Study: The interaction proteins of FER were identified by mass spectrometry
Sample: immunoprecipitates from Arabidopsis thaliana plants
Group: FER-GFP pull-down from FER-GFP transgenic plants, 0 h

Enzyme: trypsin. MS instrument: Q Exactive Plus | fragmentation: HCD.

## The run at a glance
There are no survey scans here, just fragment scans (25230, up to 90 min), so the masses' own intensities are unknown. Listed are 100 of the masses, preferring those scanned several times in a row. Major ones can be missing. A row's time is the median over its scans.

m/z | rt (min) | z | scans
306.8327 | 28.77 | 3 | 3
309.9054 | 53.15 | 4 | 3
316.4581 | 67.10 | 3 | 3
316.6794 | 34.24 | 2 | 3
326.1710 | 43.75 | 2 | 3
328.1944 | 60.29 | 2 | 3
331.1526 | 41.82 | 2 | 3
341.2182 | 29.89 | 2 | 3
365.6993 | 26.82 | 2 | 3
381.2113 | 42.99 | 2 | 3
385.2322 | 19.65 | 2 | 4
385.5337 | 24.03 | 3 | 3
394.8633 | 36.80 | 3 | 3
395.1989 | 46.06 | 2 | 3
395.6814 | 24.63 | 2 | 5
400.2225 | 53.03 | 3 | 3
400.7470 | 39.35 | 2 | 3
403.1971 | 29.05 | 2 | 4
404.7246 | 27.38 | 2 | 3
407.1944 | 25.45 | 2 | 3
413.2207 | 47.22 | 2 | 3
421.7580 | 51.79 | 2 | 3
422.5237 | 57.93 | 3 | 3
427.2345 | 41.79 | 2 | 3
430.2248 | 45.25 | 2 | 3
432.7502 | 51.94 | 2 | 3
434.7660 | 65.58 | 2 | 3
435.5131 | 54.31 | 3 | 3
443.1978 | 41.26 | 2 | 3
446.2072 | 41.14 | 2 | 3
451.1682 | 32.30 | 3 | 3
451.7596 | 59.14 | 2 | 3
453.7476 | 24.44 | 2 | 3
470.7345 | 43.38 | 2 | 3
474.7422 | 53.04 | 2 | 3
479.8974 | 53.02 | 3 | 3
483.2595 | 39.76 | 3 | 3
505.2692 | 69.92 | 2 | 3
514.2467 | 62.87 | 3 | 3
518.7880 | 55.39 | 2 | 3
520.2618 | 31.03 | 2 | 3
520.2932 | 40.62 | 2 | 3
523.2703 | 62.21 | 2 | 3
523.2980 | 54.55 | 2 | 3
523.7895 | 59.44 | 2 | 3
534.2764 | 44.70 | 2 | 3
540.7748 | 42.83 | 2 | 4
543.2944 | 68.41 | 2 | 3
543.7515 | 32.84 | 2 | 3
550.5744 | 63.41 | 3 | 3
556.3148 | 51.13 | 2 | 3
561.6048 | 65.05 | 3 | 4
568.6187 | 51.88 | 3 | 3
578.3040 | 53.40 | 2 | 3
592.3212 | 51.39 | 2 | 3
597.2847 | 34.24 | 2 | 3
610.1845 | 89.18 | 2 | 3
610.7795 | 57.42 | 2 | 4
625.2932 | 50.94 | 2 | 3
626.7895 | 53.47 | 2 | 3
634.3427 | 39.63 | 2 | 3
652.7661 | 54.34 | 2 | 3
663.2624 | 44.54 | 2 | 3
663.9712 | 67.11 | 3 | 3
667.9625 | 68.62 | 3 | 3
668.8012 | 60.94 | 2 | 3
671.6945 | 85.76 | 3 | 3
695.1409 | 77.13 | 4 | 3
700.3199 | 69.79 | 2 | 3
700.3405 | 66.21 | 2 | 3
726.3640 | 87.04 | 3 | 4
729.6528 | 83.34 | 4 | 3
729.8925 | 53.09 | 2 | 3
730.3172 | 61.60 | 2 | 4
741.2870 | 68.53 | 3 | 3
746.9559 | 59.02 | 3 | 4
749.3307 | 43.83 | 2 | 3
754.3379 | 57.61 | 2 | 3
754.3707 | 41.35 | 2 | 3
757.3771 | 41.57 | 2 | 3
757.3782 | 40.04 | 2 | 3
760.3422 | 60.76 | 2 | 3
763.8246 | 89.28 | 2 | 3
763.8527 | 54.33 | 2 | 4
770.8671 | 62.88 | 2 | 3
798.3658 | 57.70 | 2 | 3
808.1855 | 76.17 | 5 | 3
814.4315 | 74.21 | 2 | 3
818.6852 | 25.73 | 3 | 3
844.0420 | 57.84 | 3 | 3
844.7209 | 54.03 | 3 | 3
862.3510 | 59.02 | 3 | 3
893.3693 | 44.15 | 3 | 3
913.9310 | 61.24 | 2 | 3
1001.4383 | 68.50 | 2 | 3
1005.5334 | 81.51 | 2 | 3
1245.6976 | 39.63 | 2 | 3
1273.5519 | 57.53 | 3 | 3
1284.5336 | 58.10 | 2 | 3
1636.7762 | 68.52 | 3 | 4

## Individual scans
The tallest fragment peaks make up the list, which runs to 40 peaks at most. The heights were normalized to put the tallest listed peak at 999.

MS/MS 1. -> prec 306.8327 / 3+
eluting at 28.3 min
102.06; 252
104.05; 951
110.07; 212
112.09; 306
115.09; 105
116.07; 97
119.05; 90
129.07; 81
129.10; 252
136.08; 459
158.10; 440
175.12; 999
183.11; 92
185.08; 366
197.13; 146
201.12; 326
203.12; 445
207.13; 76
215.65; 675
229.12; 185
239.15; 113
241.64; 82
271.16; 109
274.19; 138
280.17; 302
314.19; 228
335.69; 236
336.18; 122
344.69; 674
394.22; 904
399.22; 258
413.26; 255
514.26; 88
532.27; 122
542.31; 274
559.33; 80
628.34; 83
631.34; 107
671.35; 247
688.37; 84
Ion assignments: {"175.12": "y1 +R", "215.65": "y3++ +VR", "559.33": "y4 +E", "280.17": "y4++", "688.37": "y5 +E", "344.69": "y5++", "394.22": "y6++ +V", "314.19": "y2-NH3", "413.26": "y3-NH3", "207.13": "y3-NH3++", "542.31": "y4-NH3", "271.16": "y4-H2O++", "671.35": "y5-NH3", "335.69": "y5-H2O++", "203.12": "a2", "201.12": "int VE-CO", "229.12": "int VE", "514.26": "int EEVR", "102.06": "imm. E", "104.05": "imm. M", "112.09": "imm. R-NH3"}
Ranked matches:
- MVEEVRR [0.99]

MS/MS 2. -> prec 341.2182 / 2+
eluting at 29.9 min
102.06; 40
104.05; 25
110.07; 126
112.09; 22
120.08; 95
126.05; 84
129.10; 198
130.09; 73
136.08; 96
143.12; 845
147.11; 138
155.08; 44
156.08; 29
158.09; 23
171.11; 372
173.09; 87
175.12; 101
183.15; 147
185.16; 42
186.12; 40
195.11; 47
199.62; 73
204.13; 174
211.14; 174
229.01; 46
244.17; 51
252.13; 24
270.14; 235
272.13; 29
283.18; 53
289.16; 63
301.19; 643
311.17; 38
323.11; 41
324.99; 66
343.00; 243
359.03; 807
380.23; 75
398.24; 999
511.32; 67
Ion assignments: {"147.11": "y1 +K", "204.13": "y2 +G", "301.19": "y3 +P", "398.24": "y4 +P", "199.62": "y4++", "511.32": "y5 +I", "171.11": "b2 +AV", "129.10": "y1-H2O", "130.09": "y1-NH3", "186.12": "y2-H2O", "283.18": "y3-H2O", "380.23": "y4-H2O", "143.12": "a2", "155.08": "int PG", "183.15": "int IP-CO", "195.11": "int PP", "211.14": "int IP", "252.13": "int PPG"}
Ranked matches:
- AVIPPGK [0.95]

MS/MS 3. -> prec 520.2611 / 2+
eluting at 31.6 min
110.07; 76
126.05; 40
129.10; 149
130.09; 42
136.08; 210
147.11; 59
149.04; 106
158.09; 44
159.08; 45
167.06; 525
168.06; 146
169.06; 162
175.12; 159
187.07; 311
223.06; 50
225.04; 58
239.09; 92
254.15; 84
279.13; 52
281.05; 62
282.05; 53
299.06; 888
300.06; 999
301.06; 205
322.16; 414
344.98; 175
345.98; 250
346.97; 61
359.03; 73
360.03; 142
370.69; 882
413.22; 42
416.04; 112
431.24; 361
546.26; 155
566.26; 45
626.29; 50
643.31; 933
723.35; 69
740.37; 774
Ion assignments: {"175.12": "y1 +R", "431.24": "y3 +QQ", "546.26": "y4 +D", "643.31": "y5 +P", "322.16": "y5++", "740.37": "y6 +P", "370.69": "y6++", "187.07": "b2 +EG", "158.09": "y1-NH3", "413.22": "y3-H2O", "626.29": "y5-NH3", "723.35": "y6-NH3", "169.06": "b2-H2O", "159.08": "a2", "566.26": "int PPDQQ"}
Ranked matches:
- EGIPPDQQR [0.99]

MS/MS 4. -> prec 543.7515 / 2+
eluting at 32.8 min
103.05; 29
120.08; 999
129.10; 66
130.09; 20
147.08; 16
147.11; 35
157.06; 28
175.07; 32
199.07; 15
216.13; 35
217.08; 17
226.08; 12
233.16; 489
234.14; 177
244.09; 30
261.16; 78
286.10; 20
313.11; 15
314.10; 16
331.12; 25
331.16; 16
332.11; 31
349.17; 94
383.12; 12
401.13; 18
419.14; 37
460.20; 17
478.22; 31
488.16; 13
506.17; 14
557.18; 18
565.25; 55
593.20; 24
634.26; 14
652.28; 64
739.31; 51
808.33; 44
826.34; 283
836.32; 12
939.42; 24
Ion assignments: {"147.11": "y1 +K", "234.14": "y2 +S", "349.17": "y3 +D", "478.22": "y4 +E", "565.25": "y5 +S", "652.28": "y6 +S", "739.31": "y7 +S", "826.34": "y8 +S", "939.42": "y9 +L", "261.16": "b2 +FL", "129.10": "y1-H2O", "130.09": "y1-NH3", "216.13": "y2-H2O", "331.16": "y3-H2O", "460.20": "y4-H2O", "634.26": "y6-H2O", "808.33": "y8-H2O", "233.16": "a2", "147.08": "int SS-CO", "157.06": "int SS-H2O", "175.07": "int SS", "199.07": "int SE-H2O", "217.08": "int SE", "314.10": "int SED-H2O", "332.11": "int SED", "419.14": "int SSED", "120.08": "imm. F"}
Ranked matches:
- FLSSSSEDSK [0.99]

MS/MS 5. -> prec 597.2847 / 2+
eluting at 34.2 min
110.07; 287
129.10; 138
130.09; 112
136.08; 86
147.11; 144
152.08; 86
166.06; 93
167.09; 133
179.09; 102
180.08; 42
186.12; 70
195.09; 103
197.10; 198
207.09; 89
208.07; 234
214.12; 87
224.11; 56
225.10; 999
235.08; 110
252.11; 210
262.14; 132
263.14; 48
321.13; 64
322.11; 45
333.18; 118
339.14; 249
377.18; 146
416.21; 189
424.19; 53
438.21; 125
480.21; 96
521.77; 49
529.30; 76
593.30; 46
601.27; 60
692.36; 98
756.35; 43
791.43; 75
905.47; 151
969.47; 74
Ion assignments: {"147.11": "y1 +K", "262.14": "y2 +D", "333.18": "y3 +A", "480.21": "y4 +M(+15.99)", "593.30": "y5 +I", "756.35": "y6 +Y", "969.47": "y8 +NV", "225.10": "b2 +SH", "339.14": "b3 +N", "438.21": "b4 +V", "601.27": "b5 +Y", "129.10": "y1-H2O", "130.09": "y1-NH3", "416.21": "y4-CH4SO", "529.30": "y5-CH4SO", "692.36": "y6-CH4SO", "791.43": "y7-CH4SO", "905.47": "y8-CH4SO", "207.09": "b2-H2O", "321.13": "b3-H2O", "322.11": "b3-NH3", "197.10": "a2", "186.12": "int NV-CO", "214.12": "int NV", "224.11": "int HN-CO", "252.11": "int HN", "263.14": "int VY", "377.18": "int NVY", "424.19": "int YIM(+15.99)", "110.07": "imm. H", "136.08": "imm. Y"}
Ranked matches:
- SHNVYIM(+15.99)ADK [0.99]

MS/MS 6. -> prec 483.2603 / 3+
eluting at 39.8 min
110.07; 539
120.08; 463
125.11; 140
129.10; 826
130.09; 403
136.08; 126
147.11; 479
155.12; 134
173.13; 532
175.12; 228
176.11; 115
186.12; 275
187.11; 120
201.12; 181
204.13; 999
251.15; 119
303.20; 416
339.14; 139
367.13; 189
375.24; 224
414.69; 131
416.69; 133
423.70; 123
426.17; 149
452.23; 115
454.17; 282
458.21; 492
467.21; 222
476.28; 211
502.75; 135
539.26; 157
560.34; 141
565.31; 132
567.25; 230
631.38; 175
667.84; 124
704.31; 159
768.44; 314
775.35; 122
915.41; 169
Ion assignments: {"147.11": "y1 +K", "204.13": "y2 +G", "303.20": "y3 +V", "560.34": "y6 +GTV", "631.38": "y7 +A", "768.44": "y8 +H", "667.84": "y14++", "201.12": "b2 +LS", "567.25": "b6", "129.10": "y1-H2O", "130.09": "y1-NH3", "186.12": "y2-H2O", "187.11": "y2-NH3", "173.13": "a2", "539.26": "a6", "251.15": "int HI", "367.13": "int GGDH", "110.07": "imm. H"}
Ranked matches:
- LSGGDHIHAGTVVGK [0.99]

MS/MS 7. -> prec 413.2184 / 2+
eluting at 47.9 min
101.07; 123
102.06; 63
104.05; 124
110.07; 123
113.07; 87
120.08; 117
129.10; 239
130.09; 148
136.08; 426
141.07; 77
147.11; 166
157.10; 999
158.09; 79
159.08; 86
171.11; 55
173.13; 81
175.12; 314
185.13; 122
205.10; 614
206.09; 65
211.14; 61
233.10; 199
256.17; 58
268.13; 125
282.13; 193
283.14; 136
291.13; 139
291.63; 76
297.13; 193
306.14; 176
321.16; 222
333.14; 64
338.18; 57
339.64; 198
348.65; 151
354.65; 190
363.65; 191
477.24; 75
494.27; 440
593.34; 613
Ion assignments: {"175.12": "y1 +R", "338.18": "y2 +Y", "494.27": "y4 +GV", "593.34": "y5 +V", "233.10": "b2 +TM", "158.09": "y1-NH3", "321.16": "y2-NH3", "477.24": "y4-NH3", "205.10": "a2", "129.10": "int VG-CO", "157.10": "int VG", "256.17": "int VGV", "104.05": "imm. M", "136.08": "imm. Y"}
Ranked matches:
- TMVGVYR [0.95]

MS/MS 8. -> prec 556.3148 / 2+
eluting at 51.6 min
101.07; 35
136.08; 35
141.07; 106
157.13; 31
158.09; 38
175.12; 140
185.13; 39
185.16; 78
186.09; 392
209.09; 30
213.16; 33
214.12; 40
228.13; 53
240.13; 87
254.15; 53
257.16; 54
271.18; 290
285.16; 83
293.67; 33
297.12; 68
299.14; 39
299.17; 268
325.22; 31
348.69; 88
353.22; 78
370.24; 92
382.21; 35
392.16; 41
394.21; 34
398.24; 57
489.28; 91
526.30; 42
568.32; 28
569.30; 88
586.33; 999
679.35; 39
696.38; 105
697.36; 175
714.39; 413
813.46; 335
Ion assignments: {"175.12": "y1 +R", "714.39": "y6", "813.46": "y7 +V", "299.17": "b3 +QLG", "398.24": "b4 +V", "158.09": "y1-NH3", "696.38": "y6-H2O", "697.36": "y6-NH3", "348.69": "y6-H2O++", "101.07": "a1", "271.18": "a3", "370.24": "a4", "214.12": "int VN", "228.13": "int QV"}
Ranked matches:
- QLGVNPQVTR [0.90]

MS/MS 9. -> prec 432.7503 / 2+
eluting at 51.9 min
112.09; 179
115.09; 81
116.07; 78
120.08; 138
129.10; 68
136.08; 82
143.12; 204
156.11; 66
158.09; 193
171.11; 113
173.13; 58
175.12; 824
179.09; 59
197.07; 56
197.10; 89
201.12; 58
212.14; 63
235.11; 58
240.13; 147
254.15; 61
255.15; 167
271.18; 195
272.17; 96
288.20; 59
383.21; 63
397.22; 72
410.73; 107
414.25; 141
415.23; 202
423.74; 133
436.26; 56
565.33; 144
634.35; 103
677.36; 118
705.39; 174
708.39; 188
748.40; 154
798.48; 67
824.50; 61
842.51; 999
Ion assignments: {"175.12": "y1 +R", "272.17": "y2 +P", "158.09": "y1-NH3", "255.15": "y2-NH3", "423.74": "prec-H2O++", "112.09": "imm. R-NH3", "136.08": "imm. Y"}
Ranked matches:
- KYTSLPR [0.50]
- something unlisted [0.50]

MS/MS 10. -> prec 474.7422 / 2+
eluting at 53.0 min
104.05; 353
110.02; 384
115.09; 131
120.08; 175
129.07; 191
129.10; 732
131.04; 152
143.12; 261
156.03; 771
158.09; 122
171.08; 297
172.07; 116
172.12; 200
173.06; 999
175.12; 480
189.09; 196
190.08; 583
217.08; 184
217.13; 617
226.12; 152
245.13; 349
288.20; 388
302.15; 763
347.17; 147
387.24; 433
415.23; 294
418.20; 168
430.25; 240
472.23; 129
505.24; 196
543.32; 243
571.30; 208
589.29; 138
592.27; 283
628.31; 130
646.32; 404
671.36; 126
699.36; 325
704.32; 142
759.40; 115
Ion assignments: {"190.08": "y2 +NG", "217.08": "b2 +TD", "589.29": "b5 +KPF", "646.32": "b6 +G", "759.40": "b7 +I", "172.07": "y2-H2O", "173.06": "y2-NH3", "628.31": "b6-H2O", "189.09": "a2", "302.15": "int PFG", "415.23": "int PFGI", "430.25": "int KPFG", "120.08": "imm. F"}
Ranked matches:
- TDKPFGING [0.99]

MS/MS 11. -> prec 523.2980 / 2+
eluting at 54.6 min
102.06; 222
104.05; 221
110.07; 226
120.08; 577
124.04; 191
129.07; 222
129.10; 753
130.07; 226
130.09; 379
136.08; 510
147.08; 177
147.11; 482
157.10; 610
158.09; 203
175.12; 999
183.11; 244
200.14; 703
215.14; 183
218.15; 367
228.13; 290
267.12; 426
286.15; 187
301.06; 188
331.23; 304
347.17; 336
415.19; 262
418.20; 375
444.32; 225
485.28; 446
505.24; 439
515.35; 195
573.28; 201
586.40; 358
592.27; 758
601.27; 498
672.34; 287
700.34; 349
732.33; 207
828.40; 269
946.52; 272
Ion assignments: {"147.11": "y1 +K", "218.15": "y2 +A", "331.23": "y3 +L", "444.32": "y4 +L", "515.35": "y5 +A", "586.40": "y6 +A", "946.52": "y10", "157.10": "b2 +VG", "130.09": "y1-NH3", "200.14": "y2-H2O", "129.10": "a2", "102.06": "imm. E"}
Ranked matches:
- VGSSEAALLAK [0.99]

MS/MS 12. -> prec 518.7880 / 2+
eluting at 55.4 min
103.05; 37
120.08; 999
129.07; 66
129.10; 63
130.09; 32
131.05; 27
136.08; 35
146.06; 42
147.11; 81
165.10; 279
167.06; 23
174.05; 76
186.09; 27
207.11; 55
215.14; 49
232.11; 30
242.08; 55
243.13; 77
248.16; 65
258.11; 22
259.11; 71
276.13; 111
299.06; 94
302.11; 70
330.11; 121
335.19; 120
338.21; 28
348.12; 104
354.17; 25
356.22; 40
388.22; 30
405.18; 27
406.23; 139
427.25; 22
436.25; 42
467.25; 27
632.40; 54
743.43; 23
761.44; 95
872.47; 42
Ion assignments: {"147.11": "y1 +K", "248.16": "y2 +T", "335.19": "y3 +S", "406.23": "y4 +A", "632.40": "y6 +II", "761.44": "y7 +E", "276.13": "b2 +FQ", "405.18": "b3 +E", "129.10": "y1-H2O", "130.09": "y1-NH3", "388.22": "y4-H2O", "743.43": "y7-H2O", "872.47": "y8-NH3", "436.25": "y8-H2O++", "259.11": "b2-NH3", "215.14": "int EI-CO", "243.13": "int EI", "258.11": "int QE", "338.21": "int EII-H2O", "356.22": "int EII", "120.08": "imm. F"}
Ranked matches:
- FQEIIASTK [0.99]

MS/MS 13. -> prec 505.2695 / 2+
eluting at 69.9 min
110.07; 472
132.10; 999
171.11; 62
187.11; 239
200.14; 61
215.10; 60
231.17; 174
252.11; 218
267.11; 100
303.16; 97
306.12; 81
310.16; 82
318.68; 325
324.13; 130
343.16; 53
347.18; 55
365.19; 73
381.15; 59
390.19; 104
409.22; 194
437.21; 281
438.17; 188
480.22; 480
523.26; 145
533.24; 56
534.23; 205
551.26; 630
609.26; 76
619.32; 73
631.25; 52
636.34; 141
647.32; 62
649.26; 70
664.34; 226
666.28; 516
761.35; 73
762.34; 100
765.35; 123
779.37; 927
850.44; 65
Ion assignments: {"132.10": "y1 +L", "231.17": "y2 +V", "171.11": "b2 +LG", "437.21": "b4 +EH", "551.26": "b5 +N", "664.34": "b6 +I", "779.37": "b7 +D", "390.19": "b7++", "347.18": "y6-NH3++", "533.24": "b5-H2O", "534.23": "b5-NH3", "647.32": "b6-NH3", "761.35": "b7-H2O", "762.34": "b7-NH3", "409.22": "a4", "523.26": "a5", "636.34": "a6", "187.11": "int DV-CO", "215.10": "int DV", "252.11": "int HN", "267.11": "int EH", "306.12": "int GEH-H2O", "324.13": "int GEH", "343.16": "int NID", "365.19": "int HNI", "381.15": "int EHN", "438.17": "int GEHN", "480.22": "int HNID", "110.07": "imm. H"}
Ranked matches:
- LGEHNIDVL [0.99]

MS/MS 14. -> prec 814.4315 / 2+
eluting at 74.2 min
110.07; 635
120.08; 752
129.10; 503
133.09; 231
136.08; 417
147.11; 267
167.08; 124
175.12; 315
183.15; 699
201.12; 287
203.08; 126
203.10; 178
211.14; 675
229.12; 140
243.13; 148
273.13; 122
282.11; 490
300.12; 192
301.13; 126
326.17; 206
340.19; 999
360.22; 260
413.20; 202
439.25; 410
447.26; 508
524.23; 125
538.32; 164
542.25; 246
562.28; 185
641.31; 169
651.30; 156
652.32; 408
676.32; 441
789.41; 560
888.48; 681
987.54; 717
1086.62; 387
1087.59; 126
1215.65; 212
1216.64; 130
Ion assignments: {"147.11": "y1 +K", "360.22": "y4 +GGV", "447.26": "y5 +S", "562.28": "y6 +D", "676.32": "y7 +N", "789.41": "y8 +L", "888.48": "y9 +V", "987.54": "y10 +V", "1086.62": "y11 +V", "1215.65": "y12 +E", "300.12": "b3 +DSP", "413.20": "b4 +L", "542.25": "b5 +E", "641.31": "b6 +V", "129.10": "y1-H2O", "282.11": "b3-H2O", "524.23": "b5-H2O", "183.15": "int PL-CO", "201.12": "int EV-CO", "211.14": "int PL", "229.12": "int EV", "243.13": "int LE", "340.19": "int PLE", "439.25": "int PLEV", "538.32": "int PLEVV"}
Ranked matches:
- DSPLEVVVLNDSGGVK [0.99]

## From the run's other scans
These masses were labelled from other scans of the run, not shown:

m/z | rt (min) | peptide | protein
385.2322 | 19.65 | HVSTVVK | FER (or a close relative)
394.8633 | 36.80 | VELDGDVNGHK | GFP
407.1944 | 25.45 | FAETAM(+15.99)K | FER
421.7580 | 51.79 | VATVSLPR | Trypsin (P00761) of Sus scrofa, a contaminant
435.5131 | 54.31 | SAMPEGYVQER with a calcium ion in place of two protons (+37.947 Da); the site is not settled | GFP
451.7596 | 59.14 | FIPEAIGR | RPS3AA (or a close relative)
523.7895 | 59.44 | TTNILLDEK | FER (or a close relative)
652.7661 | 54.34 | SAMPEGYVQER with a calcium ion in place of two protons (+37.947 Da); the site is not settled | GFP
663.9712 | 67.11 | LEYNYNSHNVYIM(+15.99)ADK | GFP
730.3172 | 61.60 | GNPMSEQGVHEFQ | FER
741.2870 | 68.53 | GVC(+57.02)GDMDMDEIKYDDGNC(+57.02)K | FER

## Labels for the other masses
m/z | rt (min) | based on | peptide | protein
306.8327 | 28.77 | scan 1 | MVEEVRR | AVP1
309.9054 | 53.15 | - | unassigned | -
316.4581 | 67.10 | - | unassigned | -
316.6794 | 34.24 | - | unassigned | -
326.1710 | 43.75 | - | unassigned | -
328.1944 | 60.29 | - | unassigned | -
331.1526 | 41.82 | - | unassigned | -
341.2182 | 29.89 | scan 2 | AVIPPGK | PSBS
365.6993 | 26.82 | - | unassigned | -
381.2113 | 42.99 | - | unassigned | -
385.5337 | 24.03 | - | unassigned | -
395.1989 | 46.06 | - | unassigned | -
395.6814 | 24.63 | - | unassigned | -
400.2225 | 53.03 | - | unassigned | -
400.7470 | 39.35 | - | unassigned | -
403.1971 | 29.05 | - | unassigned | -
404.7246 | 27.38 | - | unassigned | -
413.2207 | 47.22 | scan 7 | TMVGVYR | RPS7B (or a close relative)
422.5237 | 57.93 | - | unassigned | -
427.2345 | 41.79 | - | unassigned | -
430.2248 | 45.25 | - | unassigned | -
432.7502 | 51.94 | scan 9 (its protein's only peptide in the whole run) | KYTSLPR (uncertain) | MPK17, if the peptide is right (rests on one peptide)
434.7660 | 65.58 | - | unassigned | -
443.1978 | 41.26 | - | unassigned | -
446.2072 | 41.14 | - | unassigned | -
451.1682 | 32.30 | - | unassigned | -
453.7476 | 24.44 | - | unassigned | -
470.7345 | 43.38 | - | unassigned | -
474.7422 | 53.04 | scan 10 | TDKPFGING | PSBR
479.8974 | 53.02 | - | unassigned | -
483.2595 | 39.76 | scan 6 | LSGGDHIHAGTVVGK | rbcL
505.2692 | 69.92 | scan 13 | LGEHNIDVL | Trypsin (P00761) of Sus scrofa, a contaminant
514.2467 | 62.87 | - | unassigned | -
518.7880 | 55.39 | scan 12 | FQEIIASTK | atpA
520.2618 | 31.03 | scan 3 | EGIPPDQQR | RPL40A (or a close relative)
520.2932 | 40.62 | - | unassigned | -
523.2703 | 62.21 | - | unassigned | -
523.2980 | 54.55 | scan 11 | VGSSEAALLAK | RPP0B (or a close relative)
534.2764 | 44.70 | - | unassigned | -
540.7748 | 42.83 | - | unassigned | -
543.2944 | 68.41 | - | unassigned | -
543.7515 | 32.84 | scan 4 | FLSSSSEDSK | FER
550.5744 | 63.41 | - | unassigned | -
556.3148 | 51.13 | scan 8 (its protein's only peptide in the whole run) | QLGVNPQVTR | At4g19520 (rests on one peptide)
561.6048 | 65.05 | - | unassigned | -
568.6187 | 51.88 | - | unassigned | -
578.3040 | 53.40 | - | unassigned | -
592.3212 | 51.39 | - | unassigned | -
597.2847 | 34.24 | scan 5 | SHNVYIM(+15.99)ADK | GFP
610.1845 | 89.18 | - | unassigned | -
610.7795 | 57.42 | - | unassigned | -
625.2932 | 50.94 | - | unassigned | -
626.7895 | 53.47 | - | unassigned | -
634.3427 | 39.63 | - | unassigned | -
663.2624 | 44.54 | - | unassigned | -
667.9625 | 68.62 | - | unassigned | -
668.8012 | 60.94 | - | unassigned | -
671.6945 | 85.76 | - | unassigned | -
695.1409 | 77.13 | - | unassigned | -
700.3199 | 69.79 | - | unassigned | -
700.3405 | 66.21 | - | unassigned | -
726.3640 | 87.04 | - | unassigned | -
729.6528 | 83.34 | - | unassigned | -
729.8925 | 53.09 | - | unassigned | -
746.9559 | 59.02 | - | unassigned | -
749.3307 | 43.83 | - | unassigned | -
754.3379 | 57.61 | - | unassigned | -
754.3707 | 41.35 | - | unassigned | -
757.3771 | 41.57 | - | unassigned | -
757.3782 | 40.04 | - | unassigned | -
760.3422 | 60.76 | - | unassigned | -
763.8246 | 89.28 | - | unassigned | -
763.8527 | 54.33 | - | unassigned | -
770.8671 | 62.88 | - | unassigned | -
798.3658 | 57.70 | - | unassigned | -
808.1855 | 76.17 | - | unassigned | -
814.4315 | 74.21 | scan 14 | DSPLEVVVLNDSGGVK | GAPB
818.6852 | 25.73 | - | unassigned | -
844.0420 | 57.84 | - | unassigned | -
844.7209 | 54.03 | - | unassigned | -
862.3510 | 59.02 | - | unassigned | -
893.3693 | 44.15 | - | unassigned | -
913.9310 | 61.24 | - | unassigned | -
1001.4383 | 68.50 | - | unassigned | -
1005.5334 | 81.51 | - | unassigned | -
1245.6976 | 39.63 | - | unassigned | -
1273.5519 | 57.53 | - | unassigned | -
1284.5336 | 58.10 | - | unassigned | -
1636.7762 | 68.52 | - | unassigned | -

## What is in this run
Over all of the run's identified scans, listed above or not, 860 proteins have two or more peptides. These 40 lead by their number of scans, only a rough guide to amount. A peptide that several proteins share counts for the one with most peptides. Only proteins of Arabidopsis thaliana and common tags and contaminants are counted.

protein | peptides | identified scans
Receptor-like protein kinase FERONIA (FER, Q9SCZ4) | 170 | 420
Green fluorescent protein (GFP, P42212, Aequorea victoria) | 70 | 324
Ribulose bisphosphate carboxylase large chain (rbcL, O03042) | 70 | 161
Keratin, type II cytoskeletal 1 (KRT1, P04264, Homo sapiens), a common contaminant | 66 | 101
Ribulose bisphosphate carboxylase/oxygenase activase, chloroplastic (RCA, P10896) | 68 | 96
ATP synthase subunit beta, chloroplastic (atpB, P19366) | 57 | 86
Glyceraldehyde-3-phosphate dehydrogenase GAPC1, cytosolic (GAPC1, P25858) | 53 | 78
Keratin, type I cytoskeletal 10 (KRT10, P13645, Homo sapiens), a common contaminant | 44 | 68
Glyceraldehyde-3-phosphate dehydrogenase GAPA1, chloroplastic (GAPA1, P25856) | 44 | 65
Trypsin (P00761, Sus scrofa), a common contaminant | 35 | 64
Transketolase-1, chloroplastic (TKL-1, Q8RWV0) | 42 | 60
Keratin, type I cytoskeletal 9 (KRT9, P35527, Homo sapiens), a common contaminant | 40 | 59
Elongation factor Tu, chloroplastic (TUFA, P17745) | 36 | 56
Elongation factor 1-alpha 1 (A1, P0DH99) | 36 | 54
ATP synthase subunit alpha, chloroplastic (atpA, P56757) | 43 | 53
Heat shock 70 kDa protein 1 (HSP70-1, P22953) | 36 | 49
Keratin, type I cytoskeletal 16 (KRT16, P08779, Homo sapiens), a common contaminant | 37 | 47
5-methyltetrahydropteroyltriglutamate--homocysteine methyltransferase 1 (MS1, O50008) | 34 | 46
ATPase 1, plasma membrane-type (AHA1, P20649) | 38 | 45
Chaperone protein ClpC1, chloroplastic (CLPC1, Q9FI56) | 36 | 45
Actin-8 (ACT8, Q96293) (or a close relative) | 28 | 43
S-adenosylmethionine synthase 3 (METK3, Q9SJL8) | 32 | 42
Keratin, type II cytoskeletal 6A (KRT6A, P02538, Homo sapiens), a common contaminant | 35 | 41
Keratin, type II cytoskeletal 2 epidermal (KRT2, P35908, Homo sapiens), a common contaminant | 31 | 41
Heat shock protein 90-2 (HSP90-2, P55737) | 32 | 39
Eukaryotic initiation factor 4A-1 (EIF4A1, P41376) | 23 | 37
Tubulin beta-3 chain (TUBB3, Q9ASR0) | 23 | 32
ATP synthase gamma chain 1, chloroplastic (ATPC1, Q01908) | 23 | 32
Phosphoglycerate kinase 1, chloroplastic (PGK1, Q9LD57) | 27 | 31
Beta-glucosidase 23 (BGLU23, Q9SR37) | 25 | 31
Keratin, type II cytoskeletal 5 (KRT5, P13647, Homo sapiens), a common contaminant | 24 | 31
Tubulin alpha-2 chain (TUBA2, B9DGT7) | 25 | 30
Glyceraldehyde-3-phosphate dehydrogenase GAPB, chloroplastic (GAPB, P25857) | 23 | 30
Chlorophyll a-b binding protein 2, chloroplastic (LHCB1.1, P0CJ48) (or a close relative) | 21 | 29
Endoplasmin homolog (HSP90-7, Q9STX5) | 24 | 28
Glutamine synthetase, chloroplastic/mitochondrial (GLN2, Q43127) | 23 | 28
Oxygen-evolving enhancer protein 1-1, chloroplastic (PSBO1, P23321) | 22 | 28
Catalase-3 (CAT3, Q42547) | 20 | 28
Keratin, type I cytoskeletal 14 (KRT14, P02533, Homo sapiens), a common contaminant | 20 | 28
Beta carbonic anhydrase 2, chloroplastic (BCA2, P42737) | 22 | 26